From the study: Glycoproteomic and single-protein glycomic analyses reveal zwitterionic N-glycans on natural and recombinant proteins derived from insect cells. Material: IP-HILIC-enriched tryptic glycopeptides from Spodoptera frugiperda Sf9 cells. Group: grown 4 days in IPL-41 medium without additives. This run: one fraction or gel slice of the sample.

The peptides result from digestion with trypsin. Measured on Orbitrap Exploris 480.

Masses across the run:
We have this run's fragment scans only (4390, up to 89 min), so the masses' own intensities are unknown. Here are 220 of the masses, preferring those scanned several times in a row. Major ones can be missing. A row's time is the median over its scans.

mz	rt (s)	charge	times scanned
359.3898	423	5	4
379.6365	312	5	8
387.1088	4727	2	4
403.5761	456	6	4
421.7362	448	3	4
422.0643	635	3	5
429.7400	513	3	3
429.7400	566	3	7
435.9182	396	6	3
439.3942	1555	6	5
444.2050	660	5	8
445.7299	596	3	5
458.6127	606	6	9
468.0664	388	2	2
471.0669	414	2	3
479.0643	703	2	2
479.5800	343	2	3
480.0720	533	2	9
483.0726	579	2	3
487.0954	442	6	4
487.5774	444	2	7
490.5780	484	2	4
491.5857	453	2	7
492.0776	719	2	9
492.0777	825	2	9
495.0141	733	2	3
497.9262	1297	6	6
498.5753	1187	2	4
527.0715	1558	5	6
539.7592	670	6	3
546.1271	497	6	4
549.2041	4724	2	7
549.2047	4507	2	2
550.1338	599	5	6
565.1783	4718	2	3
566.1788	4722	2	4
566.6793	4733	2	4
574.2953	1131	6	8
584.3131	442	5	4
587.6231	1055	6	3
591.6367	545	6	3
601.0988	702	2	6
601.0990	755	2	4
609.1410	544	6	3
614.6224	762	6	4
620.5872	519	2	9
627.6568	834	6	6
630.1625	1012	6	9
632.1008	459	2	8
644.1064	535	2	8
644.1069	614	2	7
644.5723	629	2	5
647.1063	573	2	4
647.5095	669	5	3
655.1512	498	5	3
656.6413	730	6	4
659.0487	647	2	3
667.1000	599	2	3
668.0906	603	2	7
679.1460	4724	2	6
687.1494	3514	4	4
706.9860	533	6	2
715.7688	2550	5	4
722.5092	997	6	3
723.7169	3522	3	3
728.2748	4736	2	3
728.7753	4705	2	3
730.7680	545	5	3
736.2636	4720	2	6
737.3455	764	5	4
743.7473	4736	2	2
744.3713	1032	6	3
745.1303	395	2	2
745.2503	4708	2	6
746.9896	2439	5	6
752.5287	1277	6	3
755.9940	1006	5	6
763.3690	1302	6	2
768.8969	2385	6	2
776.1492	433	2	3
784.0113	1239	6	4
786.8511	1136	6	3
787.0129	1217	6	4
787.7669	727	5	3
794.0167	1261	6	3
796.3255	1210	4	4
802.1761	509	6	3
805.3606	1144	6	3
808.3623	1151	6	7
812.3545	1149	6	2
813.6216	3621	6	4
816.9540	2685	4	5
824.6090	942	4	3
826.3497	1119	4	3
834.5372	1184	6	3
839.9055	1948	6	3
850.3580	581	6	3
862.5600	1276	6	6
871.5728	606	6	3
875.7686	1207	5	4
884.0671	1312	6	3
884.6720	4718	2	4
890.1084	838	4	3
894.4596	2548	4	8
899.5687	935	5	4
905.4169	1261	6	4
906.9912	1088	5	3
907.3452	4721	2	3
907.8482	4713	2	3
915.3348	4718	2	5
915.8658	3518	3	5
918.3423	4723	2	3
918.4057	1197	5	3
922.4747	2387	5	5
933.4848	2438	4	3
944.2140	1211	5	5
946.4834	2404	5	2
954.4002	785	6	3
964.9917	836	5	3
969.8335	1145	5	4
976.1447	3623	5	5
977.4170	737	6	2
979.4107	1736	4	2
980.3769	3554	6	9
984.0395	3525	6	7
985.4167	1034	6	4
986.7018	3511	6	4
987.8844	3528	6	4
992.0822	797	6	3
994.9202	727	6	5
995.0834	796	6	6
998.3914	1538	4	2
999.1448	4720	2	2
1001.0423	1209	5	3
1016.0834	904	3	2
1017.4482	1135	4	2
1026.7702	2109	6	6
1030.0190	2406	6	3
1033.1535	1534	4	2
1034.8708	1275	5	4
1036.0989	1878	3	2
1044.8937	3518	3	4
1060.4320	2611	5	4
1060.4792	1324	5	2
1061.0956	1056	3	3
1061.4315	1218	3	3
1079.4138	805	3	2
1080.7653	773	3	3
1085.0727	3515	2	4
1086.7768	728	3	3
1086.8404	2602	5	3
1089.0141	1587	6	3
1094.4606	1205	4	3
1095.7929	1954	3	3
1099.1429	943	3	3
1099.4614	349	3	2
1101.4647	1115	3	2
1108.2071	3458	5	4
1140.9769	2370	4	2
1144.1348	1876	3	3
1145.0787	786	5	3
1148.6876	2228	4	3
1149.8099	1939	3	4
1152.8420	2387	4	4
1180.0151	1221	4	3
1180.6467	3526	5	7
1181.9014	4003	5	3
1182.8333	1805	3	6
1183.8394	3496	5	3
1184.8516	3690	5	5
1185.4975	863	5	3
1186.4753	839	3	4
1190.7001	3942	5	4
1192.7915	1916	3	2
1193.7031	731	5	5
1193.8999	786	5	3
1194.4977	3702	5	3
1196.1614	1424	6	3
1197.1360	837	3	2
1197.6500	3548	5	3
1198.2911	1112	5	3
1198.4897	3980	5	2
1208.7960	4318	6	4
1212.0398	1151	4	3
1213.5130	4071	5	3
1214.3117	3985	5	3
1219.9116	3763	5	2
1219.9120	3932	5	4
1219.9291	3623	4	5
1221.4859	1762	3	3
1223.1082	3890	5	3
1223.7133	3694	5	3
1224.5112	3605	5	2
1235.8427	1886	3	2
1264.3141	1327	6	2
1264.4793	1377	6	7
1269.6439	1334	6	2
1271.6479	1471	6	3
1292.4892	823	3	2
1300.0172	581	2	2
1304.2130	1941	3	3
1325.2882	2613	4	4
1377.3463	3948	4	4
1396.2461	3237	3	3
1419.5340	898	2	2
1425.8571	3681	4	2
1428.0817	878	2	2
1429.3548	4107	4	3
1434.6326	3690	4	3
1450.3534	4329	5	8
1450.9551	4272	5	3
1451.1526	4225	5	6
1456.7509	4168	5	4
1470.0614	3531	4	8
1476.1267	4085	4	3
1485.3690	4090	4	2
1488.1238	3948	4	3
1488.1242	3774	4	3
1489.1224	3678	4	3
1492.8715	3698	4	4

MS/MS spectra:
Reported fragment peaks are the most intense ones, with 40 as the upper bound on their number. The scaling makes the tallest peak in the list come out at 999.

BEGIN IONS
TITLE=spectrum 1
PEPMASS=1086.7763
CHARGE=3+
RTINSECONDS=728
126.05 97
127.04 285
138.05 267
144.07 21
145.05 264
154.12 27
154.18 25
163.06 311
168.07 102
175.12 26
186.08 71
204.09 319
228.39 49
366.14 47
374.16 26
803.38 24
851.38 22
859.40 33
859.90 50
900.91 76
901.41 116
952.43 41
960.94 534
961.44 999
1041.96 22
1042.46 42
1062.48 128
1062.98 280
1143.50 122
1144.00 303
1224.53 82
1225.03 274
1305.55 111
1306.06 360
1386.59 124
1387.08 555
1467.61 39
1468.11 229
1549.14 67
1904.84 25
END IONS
Putative peptide: GC[Carbamidomethyl]RPTN[Glycan:HexNAc2Hex7]ASAGPLC[Carbamidomethyl]SNR (0.90)
Explained peaks: HexNAc fragment (138.05), HexNAc fragment (144.07), HexNAc-2H2O (168.07), y1 (175.12), HexNAc-H2O (186.08), HexNAc (204.09), HexHexNAc (366.14), b3 (374.16), y7 (803.38), Y0(2+) (859.40), Y0(2+) M+1 (859.90), Y1(2+) (960.94), y9 (961.44), Y2(2+) (1062.48), Y2(2+) M+1 (1062.98), Y3(2+) (1143.50), Y3(2+) M+1 (1144.00), Y4(2+) (1224.53), Y5(2+) (1305.55)

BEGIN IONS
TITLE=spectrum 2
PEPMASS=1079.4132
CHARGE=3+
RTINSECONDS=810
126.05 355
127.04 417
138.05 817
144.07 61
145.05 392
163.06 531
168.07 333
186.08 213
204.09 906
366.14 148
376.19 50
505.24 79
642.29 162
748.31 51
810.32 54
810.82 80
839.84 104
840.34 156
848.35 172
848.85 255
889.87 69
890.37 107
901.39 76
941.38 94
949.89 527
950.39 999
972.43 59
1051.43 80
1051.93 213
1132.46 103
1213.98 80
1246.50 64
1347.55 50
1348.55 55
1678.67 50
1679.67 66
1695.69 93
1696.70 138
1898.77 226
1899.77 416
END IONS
Putative peptide: SN[Glycan:HexNAc2Hex7]FTNC[Carbamidomethyl]AC[Carbamidomethyl]VHENSR (0.90)
Explained peaks: HexNAc fragment (138.05), HexNAc fragment (144.07), HexNAc-2H2O (168.07), HexNAc-H2O (186.08), HexNAc (204.09), HexHexNAc (366.14), y3 (376.19), y4 (505.24), y5 (642.29), Y0(2+) (848.35), Y0(2+) M+1 (848.85), y7 (901.39), Y1(2+) (949.89), Y1(2+) M+1 (950.39), y8 (972.43), Y2(2+) (1051.43), y9 (1132.46), y10 (1246.50), y11 (1347.55), y11 M+1 (1348.55), Y0 (1695.69), Y0 M+1 (1696.70), Y1 (1898.77), Y1 M+1 (1899.77)

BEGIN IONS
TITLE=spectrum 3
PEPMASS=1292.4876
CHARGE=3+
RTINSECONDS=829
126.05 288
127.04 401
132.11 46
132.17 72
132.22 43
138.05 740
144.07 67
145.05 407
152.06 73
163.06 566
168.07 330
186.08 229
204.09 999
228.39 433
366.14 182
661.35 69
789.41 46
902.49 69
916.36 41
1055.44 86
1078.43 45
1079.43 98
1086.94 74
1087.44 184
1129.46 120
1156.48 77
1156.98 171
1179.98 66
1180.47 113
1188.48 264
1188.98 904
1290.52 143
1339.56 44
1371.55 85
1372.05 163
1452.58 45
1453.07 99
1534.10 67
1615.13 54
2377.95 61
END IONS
Putative peptide: no confident match

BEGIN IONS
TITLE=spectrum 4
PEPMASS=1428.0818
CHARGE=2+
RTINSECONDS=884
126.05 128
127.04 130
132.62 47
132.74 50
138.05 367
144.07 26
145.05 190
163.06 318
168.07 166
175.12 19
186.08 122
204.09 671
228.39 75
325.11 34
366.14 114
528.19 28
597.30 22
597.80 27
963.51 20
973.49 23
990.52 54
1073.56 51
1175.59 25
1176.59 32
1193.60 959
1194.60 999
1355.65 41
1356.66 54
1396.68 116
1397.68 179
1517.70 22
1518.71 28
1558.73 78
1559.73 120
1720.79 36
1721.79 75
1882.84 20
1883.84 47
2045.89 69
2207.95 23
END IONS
Putative peptide: unknown

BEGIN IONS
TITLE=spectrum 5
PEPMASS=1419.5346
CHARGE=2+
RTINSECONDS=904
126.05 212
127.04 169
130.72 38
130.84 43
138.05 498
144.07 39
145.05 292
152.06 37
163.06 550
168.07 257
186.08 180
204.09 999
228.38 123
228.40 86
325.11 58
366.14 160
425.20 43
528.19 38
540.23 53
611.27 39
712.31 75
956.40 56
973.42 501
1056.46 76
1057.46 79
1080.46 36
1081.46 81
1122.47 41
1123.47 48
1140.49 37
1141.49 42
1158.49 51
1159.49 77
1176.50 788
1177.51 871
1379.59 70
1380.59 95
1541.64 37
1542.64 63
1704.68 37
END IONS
Putative peptide: N[Glycan:HexNAc2Hex9]FTADYDK (0.90)
Explained peaks: HexNAc fragment (138.05), HexNAc fragment (144.07), HexNAc-2H2O (168.07), HexNAc-H2O (186.08), HexNAc (204.09), HexHexNAc (366.14), y3 (425.20), Hex2HexNAc (528.19), y4 (540.23), y5 (611.27), y6 (712.31), Y0 (973.42), Y1 (1176.50), Y1 M+1 (1177.51), Y2 (1379.59), Y2 M+1 (1380.59), Y3 (1541.64), Y3 M+1 (1542.64)

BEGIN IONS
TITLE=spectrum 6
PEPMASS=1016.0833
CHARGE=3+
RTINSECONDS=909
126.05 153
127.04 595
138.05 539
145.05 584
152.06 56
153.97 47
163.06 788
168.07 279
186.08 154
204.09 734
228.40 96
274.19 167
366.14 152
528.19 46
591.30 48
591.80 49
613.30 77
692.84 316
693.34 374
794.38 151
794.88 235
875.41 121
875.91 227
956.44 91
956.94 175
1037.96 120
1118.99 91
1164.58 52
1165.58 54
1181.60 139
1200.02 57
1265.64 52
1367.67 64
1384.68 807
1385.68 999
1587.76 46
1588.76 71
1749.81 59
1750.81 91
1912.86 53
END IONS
Putative peptide: NLNN[Glycan:HexNAc2Hex9]ISHDVR (0.90)
Explained peaks: HexNAc fragment (138.05), HexNAc-2H2O (168.07), HexNAc-H2O (186.08), HexNAc (204.09), y2 (274.19), HexHexNAc (366.14), Hex2HexNAc (528.19), Y0(2+) (591.30), Y0(2+) M+1 (591.80), y5 (613.30), Y1(2+) (692.84), Y1(2+) M+1 (693.34), Y2(2+) (794.38), Y2(2+) M+1 (794.88), Y3(2+) (875.41), Y3(2+) M+1 (875.91), Y4(2+) (956.44), Y4(2+) M+1 (956.94), Y0 (1181.60), Y1 (1384.68), Y1 M+1 (1385.68), Y2 (1587.76), Y2 M+1 (1588.76), Y3 (1749.81), Y3 M+1 (1750.81)

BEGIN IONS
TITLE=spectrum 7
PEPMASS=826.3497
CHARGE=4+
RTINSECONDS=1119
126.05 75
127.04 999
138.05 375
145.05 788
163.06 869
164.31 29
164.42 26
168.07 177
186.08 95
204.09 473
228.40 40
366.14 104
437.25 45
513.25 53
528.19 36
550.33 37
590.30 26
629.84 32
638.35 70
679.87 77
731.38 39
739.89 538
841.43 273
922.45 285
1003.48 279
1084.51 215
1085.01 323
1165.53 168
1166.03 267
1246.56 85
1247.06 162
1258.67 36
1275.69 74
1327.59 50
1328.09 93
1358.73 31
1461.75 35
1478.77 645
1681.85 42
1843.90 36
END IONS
Putative peptide: SLVHLN[Glycan:HexNAc2Hex10]VSHNR (0.90)
Explained peaks: HexNAc fragment (138.05), HexNAc-2H2O (168.07), HexNAc-H2O (186.08), HexNAc (204.09), HexHexNAc (366.14), b4 (437.25), y4 (513.25), Hex2HexNAc (528.19), b5 (550.33), Y0(2+) (638.35), Y1(2+) (739.89), Y2(2+) (841.43), Y3(2+) (922.45), Y4(2+) (1003.48), Y5(2+) (1084.51), Y5(2+) M+1 (1085.01), Y0 (1275.69), Y1 (1478.77), Y2 (1681.85), Y3 (1843.90)

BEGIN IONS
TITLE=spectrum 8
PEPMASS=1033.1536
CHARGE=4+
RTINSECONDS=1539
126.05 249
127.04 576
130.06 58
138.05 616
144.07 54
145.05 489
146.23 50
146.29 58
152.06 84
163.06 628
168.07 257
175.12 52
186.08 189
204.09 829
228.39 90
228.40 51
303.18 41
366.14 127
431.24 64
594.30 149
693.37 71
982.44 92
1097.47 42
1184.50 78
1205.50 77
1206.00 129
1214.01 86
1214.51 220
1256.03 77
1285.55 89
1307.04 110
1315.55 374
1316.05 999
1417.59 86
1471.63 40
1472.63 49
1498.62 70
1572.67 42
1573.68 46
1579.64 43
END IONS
Putative peptide: VC[Carbamidomethyl]TNHN[Glycan:HexNAc2Hex8]ETWTSDC[Carbamidomethyl]EVYQQR (0.90)
Explained peaks: HexNAc fragment (138.05), HexNAc fragment (144.07), HexNAc-2H2O (168.07), y1 (175.12), HexNAc-H2O (186.08), HexNAc (204.09), y2 (303.18), HexHexNAc (366.14), y3 (431.24), y4 (594.30), y5 (693.37), y7 (982.44), y8 (1097.47), y9 (1184.50), Y0(2+) (1214.01), Y0(2+) M+1 (1214.51), y10 (1285.55), Y1(2+) (1315.55), Y1(2+) M+1 (1316.05), y11 (1471.63), y11 M+1 (1472.63), y12 (1572.67), y12 M+1 (1573.68)

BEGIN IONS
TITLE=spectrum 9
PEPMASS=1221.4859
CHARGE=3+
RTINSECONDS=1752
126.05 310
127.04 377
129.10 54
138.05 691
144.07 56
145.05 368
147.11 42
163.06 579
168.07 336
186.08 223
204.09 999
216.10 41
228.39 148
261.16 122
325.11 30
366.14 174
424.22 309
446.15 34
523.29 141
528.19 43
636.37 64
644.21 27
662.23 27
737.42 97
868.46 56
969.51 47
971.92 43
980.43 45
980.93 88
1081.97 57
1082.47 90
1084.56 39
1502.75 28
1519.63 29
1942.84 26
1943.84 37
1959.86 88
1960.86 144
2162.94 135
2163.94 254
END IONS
Putative peptide: TNDDSETN[Glycan:HexNAc2Hex8]NTMTLVYNK (0.90)
Explained peaks: y1-18 (129.10), HexNAc fragment (138.05), HexNAc fragment (144.07), y1 (147.11), HexNAc-2H2O (168.07), HexNAc-H2O (186.08), HexNAc (204.09), b2 (216.10), y2 (261.16), HexHexNAc (366.14), y3 (424.22), b4 (446.15), y4 (523.29), Hex2HexNAc (528.19), y5 (636.37), b6-18 (644.21), b6 (662.23), y6 (737.42), y7 (868.46), y8 (969.51), Y0(2+) (980.43), Y0(2+) M+1 (980.93), Y1(2+) (1081.97), Y1(2+) M+1 (1082.47), b14-17 (1519.63), Y0 (1959.86), Y0 M+1 (1960.86), Y1 (2162.94), Y1 M+1 (2163.94)

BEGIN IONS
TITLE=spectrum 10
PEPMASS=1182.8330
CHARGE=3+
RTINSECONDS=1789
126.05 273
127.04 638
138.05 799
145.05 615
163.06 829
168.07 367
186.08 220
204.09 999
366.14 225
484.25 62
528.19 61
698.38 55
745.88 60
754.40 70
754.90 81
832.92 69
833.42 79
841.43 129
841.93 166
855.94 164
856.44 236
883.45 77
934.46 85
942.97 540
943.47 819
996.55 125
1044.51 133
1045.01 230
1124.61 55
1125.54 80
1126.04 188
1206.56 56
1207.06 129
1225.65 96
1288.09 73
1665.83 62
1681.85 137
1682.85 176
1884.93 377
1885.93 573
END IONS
Putative peptide: SSPN[Glycan:HexNAc2Hex9]ATQGLQTIEHAK (0.90)
Explained peaks: HexNAc fragment (138.05), HexNAc-2H2O (168.07), HexNAc-H2O (186.08), HexNAc (204.09), HexHexNAc (366.14), y4 (484.25), Hex2HexNAc (528.19), y6 (698.38), y14-17(2+) (745.88), y14(2+) (754.40), y14(2+) M+1 (754.90), Y0(2+) (841.43), Y0(2+) M+1 (841.93), Y1(2+) (942.97), Y1(2+) M+1 (943.47), y9 (996.55), Y2(2+) (1044.51), Y2(2+) M+1 (1045.01), y10 (1124.61), Y3(2+) (1125.54), Y3(2+) M+1 (1126.04), Y4(2+) (1206.56), Y4(2+) M+1 (1207.06), y11 (1225.65), Y0 (1681.85), Y0 M+1 (1682.85), Y1 (1884.93), Y1 M+1 (1885.93)

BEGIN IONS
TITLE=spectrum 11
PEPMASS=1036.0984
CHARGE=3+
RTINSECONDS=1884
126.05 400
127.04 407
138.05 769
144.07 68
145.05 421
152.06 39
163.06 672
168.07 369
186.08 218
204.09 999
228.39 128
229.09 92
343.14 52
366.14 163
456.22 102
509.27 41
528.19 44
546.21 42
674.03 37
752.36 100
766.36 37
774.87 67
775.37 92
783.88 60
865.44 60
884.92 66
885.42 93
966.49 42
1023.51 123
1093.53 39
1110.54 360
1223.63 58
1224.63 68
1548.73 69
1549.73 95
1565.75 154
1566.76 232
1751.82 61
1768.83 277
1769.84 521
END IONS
Putative peptide: NNN[Glycan:HexNAc2Hex7]ISGTLNENTFK (0.90)
Explained peaks: HexNAc fragment (138.05), HexNAc fragment (144.07), HexNAc-2H2O (168.07), HexNAc-H2O (186.08), HexNAc (204.09), b2 (229.09), b3 (343.14), HexHexNAc (366.14), b4 (456.22), y4 (509.27), Hex2HexNAc (528.19), y6 (752.36), y7 (865.44), Y1(2+) (884.92), Y1(2+) M+1 (885.42), y8 (966.49), y9 (1023.51), y10-17 (1093.53), y10 (1110.54), y11 (1223.63), y11 M+1 (1224.63), Y0 (1565.75), Y0 M+1 (1566.76), Y1 (1768.83), Y1 M+1 (1769.84)

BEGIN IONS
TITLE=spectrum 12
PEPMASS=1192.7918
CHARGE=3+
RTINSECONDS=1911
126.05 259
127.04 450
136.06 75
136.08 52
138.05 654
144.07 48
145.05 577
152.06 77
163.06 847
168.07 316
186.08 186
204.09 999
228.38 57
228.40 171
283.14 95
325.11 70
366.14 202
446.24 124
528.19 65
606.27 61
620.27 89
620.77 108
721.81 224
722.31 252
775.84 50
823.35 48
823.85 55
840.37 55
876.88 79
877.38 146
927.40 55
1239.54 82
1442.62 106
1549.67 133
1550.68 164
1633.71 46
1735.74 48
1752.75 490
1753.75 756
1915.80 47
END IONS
Putative peptide: YFPTN[Glycan:HexNAc2Hex10]SSFC[Carbamidomethyl]PSSR (0.90)
Explained peaks: imm Y (136.08), HexNAc fragment (138.05), HexNAc fragment (144.07), HexNAc-2H2O (168.07), HexNAc-H2O (186.08), HexNAc (204.09), a2 (283.14), HexHexNAc (366.14), y4 (446.24), Hex2HexNAc (528.19), y5 (606.27), y11(2+) (620.27), y11(2+) M+1 (620.77), y7 (840.37), Y1(2+) (876.88), Y1(2+) M+1 (877.38), y8 (927.40), y11 (1239.54), Y0 (1549.67), Y0 M+1 (1550.68), Y1 (1752.75), Y1 M+1 (1753.75)

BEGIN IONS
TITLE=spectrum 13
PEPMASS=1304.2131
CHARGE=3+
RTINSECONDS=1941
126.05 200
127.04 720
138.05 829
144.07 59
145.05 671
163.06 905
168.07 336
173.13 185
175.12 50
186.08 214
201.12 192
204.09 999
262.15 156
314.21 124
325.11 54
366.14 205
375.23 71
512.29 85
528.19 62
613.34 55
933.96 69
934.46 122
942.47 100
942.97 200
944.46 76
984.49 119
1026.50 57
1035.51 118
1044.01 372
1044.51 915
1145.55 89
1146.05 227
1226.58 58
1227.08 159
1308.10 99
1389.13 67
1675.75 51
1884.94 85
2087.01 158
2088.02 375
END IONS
Putative peptide: TVIVDNNTWNNTHISR with an N-glycan of composition HexNAc2Hex10 (+2026.687 Da); the site is not settled (0.90)
Explained peaks: HexNAc fragment (138.05), HexNAc fragment (144.07), HexNAc-2H2O (168.07), a2 (173.13), y1 (175.12), HexNAc-H2O (186.08), b2 (201.12), HexNAc (204.09), y2 (262.15), b3 (314.21), HexHexNAc (366.14), y3 (375.23), y4 (512.29), Hex2HexNAc (528.19), y5 (613.34), Y0(2+) (942.47), Y0(2+) M+1 (942.97), Y1(2+) (1044.01), Y1(2+) M+1 (1044.51), Y2(2+) (1145.55), Y2(2+) M+1 (1146.05), Y3(2+) (1226.58), Y3(2+) M+1 (1227.08), Y1 (2087.01), Y1 M+1 (2088.02)

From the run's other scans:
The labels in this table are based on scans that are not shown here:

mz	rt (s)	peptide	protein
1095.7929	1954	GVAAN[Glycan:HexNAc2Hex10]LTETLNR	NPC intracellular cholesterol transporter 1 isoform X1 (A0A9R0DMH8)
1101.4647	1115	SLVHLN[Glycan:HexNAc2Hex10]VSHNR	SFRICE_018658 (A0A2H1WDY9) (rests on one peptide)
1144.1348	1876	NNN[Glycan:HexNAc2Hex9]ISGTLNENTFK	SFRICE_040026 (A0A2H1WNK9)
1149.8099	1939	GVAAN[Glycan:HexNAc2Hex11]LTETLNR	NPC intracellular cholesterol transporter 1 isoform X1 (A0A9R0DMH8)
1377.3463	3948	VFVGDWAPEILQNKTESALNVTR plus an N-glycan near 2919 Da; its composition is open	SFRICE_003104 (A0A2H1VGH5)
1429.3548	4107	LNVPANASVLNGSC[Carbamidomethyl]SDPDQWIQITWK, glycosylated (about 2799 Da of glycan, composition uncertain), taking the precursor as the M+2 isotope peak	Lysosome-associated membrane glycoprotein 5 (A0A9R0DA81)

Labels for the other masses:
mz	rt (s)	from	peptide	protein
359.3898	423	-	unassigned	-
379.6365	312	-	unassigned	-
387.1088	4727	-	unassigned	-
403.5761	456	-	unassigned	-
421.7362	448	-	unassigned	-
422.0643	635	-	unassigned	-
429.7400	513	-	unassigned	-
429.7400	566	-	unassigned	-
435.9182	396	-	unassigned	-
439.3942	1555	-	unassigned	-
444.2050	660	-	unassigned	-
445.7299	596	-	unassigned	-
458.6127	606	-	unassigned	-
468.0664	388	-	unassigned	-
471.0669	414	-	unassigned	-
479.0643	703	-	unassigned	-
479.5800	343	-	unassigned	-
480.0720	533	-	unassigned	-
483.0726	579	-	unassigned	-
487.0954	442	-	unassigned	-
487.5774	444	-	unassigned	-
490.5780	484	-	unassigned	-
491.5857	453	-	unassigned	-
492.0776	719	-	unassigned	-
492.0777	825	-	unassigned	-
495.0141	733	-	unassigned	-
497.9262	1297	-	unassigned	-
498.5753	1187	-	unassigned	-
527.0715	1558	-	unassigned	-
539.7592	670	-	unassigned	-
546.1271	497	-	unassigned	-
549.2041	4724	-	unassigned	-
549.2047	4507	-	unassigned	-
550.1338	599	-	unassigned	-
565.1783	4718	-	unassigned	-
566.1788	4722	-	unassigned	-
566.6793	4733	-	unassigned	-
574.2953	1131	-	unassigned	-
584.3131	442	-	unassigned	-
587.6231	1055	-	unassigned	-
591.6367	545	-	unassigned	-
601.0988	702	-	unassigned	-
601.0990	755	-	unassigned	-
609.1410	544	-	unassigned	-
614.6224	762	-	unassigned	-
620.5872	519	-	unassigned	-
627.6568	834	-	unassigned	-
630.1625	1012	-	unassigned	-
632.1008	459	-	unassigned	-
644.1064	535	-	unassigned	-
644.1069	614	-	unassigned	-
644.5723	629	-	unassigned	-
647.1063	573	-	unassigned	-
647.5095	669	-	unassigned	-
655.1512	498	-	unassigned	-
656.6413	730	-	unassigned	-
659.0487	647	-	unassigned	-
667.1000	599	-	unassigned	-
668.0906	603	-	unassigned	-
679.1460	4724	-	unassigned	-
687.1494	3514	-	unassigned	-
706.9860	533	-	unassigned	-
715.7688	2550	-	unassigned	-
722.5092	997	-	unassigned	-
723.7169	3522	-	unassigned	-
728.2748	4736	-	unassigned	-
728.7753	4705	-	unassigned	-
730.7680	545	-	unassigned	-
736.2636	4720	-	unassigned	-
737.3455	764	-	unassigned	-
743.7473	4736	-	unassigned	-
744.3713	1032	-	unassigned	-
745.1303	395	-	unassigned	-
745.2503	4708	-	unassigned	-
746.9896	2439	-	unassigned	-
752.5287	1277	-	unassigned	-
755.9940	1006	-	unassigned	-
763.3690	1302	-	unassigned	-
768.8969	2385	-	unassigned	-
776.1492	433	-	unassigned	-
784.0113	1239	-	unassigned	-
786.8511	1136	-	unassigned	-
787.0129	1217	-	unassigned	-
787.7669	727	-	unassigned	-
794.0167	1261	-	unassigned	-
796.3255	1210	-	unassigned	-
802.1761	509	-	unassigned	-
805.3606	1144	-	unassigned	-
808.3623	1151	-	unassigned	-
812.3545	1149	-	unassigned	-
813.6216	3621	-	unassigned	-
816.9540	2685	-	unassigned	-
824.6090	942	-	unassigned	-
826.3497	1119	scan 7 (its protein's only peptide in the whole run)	SLVHLN[Glycan:HexNAc2Hex10]VSHNR	SFRICE_018658 (A0A2H1WDY9) (rests on one peptide)
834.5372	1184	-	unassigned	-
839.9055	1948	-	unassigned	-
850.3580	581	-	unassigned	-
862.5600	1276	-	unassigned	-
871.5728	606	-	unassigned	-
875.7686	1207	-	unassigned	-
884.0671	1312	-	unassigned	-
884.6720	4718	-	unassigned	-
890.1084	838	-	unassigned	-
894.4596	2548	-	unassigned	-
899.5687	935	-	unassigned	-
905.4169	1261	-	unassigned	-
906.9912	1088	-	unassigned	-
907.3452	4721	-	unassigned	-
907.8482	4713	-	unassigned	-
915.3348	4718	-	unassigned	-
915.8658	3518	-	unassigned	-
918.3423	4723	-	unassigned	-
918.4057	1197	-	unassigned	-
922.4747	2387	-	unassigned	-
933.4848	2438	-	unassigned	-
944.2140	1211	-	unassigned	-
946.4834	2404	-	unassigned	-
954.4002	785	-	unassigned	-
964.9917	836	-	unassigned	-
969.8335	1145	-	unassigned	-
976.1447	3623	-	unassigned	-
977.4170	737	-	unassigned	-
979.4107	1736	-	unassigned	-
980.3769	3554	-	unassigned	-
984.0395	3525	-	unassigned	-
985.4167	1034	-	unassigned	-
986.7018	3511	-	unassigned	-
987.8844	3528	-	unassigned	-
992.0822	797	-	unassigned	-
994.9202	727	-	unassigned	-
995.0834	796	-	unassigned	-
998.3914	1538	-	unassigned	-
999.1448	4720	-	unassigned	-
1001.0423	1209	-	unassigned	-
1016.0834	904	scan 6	NLNN[Glycan:HexNAc2Hex9]ISHDVR	SFRICE_024302 (A0A2H1WP45)
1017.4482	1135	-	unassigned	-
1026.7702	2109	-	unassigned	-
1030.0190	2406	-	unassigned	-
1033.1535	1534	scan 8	VC[Carbamidomethyl]TNHN[Glycan:HexNAc2Hex8]ETWTSDC[Carbamidomethyl]EVYQQR	SPARC (A0A9R0D5F5)
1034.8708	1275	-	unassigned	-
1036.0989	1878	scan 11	NNN[Glycan:HexNAc2Hex7]ISGTLNENTFK	SFRICE_040026 (A0A2H1WNK9)
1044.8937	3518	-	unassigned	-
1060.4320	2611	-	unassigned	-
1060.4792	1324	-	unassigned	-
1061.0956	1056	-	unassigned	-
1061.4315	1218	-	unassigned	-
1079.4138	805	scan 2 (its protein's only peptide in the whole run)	SN[Glycan:HexNAc2Hex7]FTNC[Carbamidomethyl]AC[Carbamidomethyl]VHENSR	SFRICE_000085 (A0A2H1X2V4) (rests on one peptide)
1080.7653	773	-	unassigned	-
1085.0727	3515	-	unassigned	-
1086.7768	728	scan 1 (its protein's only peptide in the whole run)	GC[Carbamidomethyl]RPTN[Glycan:HexNAc2Hex7]ASAGPLC[Carbamidomethyl]SNR	Integrin beta (A0A2H1WGL4) (rests on one peptide)
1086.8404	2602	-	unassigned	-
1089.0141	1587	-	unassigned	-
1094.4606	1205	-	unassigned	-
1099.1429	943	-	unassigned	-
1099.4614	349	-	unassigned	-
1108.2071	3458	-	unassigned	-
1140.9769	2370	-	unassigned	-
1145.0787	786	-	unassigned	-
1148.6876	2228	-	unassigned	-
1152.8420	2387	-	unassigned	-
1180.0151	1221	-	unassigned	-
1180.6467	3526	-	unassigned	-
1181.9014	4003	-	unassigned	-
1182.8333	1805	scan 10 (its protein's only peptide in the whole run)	SSPN[Glycan:HexNAc2Hex9]ATQGLQTIEHAK	GPI inositol-deacylase (A0A9R0F354) (rests on one peptide)
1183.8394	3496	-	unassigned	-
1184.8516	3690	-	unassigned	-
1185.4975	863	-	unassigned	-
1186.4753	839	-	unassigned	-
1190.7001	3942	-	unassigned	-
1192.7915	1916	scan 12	YFPTN[Glycan:HexNAc2Hex10]SSFC[Carbamidomethyl]PSSR	NPC intracellular cholesterol transporter 1 isoform X1 (A0A9R0DMH8)
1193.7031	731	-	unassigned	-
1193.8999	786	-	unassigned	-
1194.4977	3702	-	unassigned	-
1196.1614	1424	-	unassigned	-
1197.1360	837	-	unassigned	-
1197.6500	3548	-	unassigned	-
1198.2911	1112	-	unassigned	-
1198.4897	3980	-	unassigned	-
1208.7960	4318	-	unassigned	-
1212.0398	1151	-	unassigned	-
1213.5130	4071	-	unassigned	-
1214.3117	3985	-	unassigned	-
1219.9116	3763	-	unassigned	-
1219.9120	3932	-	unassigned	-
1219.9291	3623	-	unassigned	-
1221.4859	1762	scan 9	TNDDSETN[Glycan:HexNAc2Hex8]NTMTLVYNK	Lysosome-associated membrane glycoprotein 5 (A0A9R0DA81)
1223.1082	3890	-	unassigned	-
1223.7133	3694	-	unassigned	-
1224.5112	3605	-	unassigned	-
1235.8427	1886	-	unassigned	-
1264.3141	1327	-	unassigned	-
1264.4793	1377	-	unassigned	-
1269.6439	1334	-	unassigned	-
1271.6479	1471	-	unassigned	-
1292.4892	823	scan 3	unassigned	-
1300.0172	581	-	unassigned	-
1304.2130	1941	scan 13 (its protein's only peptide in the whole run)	TVIVDNNTWNNTHISR with an N-glycan of composition HexNAc2Hex10 (+2026.687 Da) (unlocalised)	Dolichyl-diphosphooligosaccharide--protein glycosyltransferase subunit STT3A (A0A2H1VSY6) (rests on one peptide)
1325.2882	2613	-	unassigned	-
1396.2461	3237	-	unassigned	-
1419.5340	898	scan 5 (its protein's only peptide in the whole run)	N[Glycan:HexNAc2Hex9]FTADYDK	Erlin-2 (A0A2H1WGN6) (rests on one peptide)
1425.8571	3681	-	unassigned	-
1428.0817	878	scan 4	unassigned	-
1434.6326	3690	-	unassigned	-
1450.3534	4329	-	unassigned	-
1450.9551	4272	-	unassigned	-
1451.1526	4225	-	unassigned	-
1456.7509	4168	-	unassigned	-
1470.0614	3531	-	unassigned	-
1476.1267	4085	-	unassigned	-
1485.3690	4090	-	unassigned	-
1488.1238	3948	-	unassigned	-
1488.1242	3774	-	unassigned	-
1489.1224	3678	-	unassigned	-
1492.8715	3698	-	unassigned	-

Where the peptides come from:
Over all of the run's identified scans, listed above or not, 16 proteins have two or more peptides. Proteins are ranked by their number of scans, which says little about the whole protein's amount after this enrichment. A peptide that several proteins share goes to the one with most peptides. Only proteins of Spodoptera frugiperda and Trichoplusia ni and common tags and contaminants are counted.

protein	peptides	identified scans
Lysosome-associated membrane glycoprotein 5 (LOC118273223, A0A9R0DA81)	3	31
Laminin subunit gamma-1 (LOC118261874, A0A9R0CTG2)	4	11
Laminin subunit alpha isoform X1 (LOC118263853, A0A9R0F4E5)	5	10
NPC intracellular cholesterol transporter 1 isoform X1 (LOC118272229, A0A9R0DMH8)	3	10
SFRICE_003104 (SFRICE_003104, A0A2H1VGH5)	3	9
SPARC (LOC118269687, A0A9R0D5F5)	4	8
SFRICE_040026 (SFRICE_040026, A0A2H1WNK9)	2	8
Hemolin (LOC118275461, A0A9R0EXC1)	4	6
SFRICE_023162 (SFRICE_023162, A0A2H1VGF8)	3	5
Tyrosine-protein kinase receptor (LOC118270523, A0A9R0DWM3)	3	5
SFRICE_024302 (SFRICE_024302, A0A2H1WP45)	2	5
Sortilin-related receptor (LOC118267786, A0A9R0D2J0)	3	4
Hypoxia up-regulated protein 1 (LOC126910758, A0A9R0DNN6)	2	4
Protein bark beetle isoform X1 (LOC118265475, A0A9R0EH76)	2	3
protein-tyrosine-phosphatase (LOC118280661, A0A9R0DZH3)	2	3
SUN domain-containing ossification factor isoform X1 (LOC118273039, A0A9R0D9U1)	2	3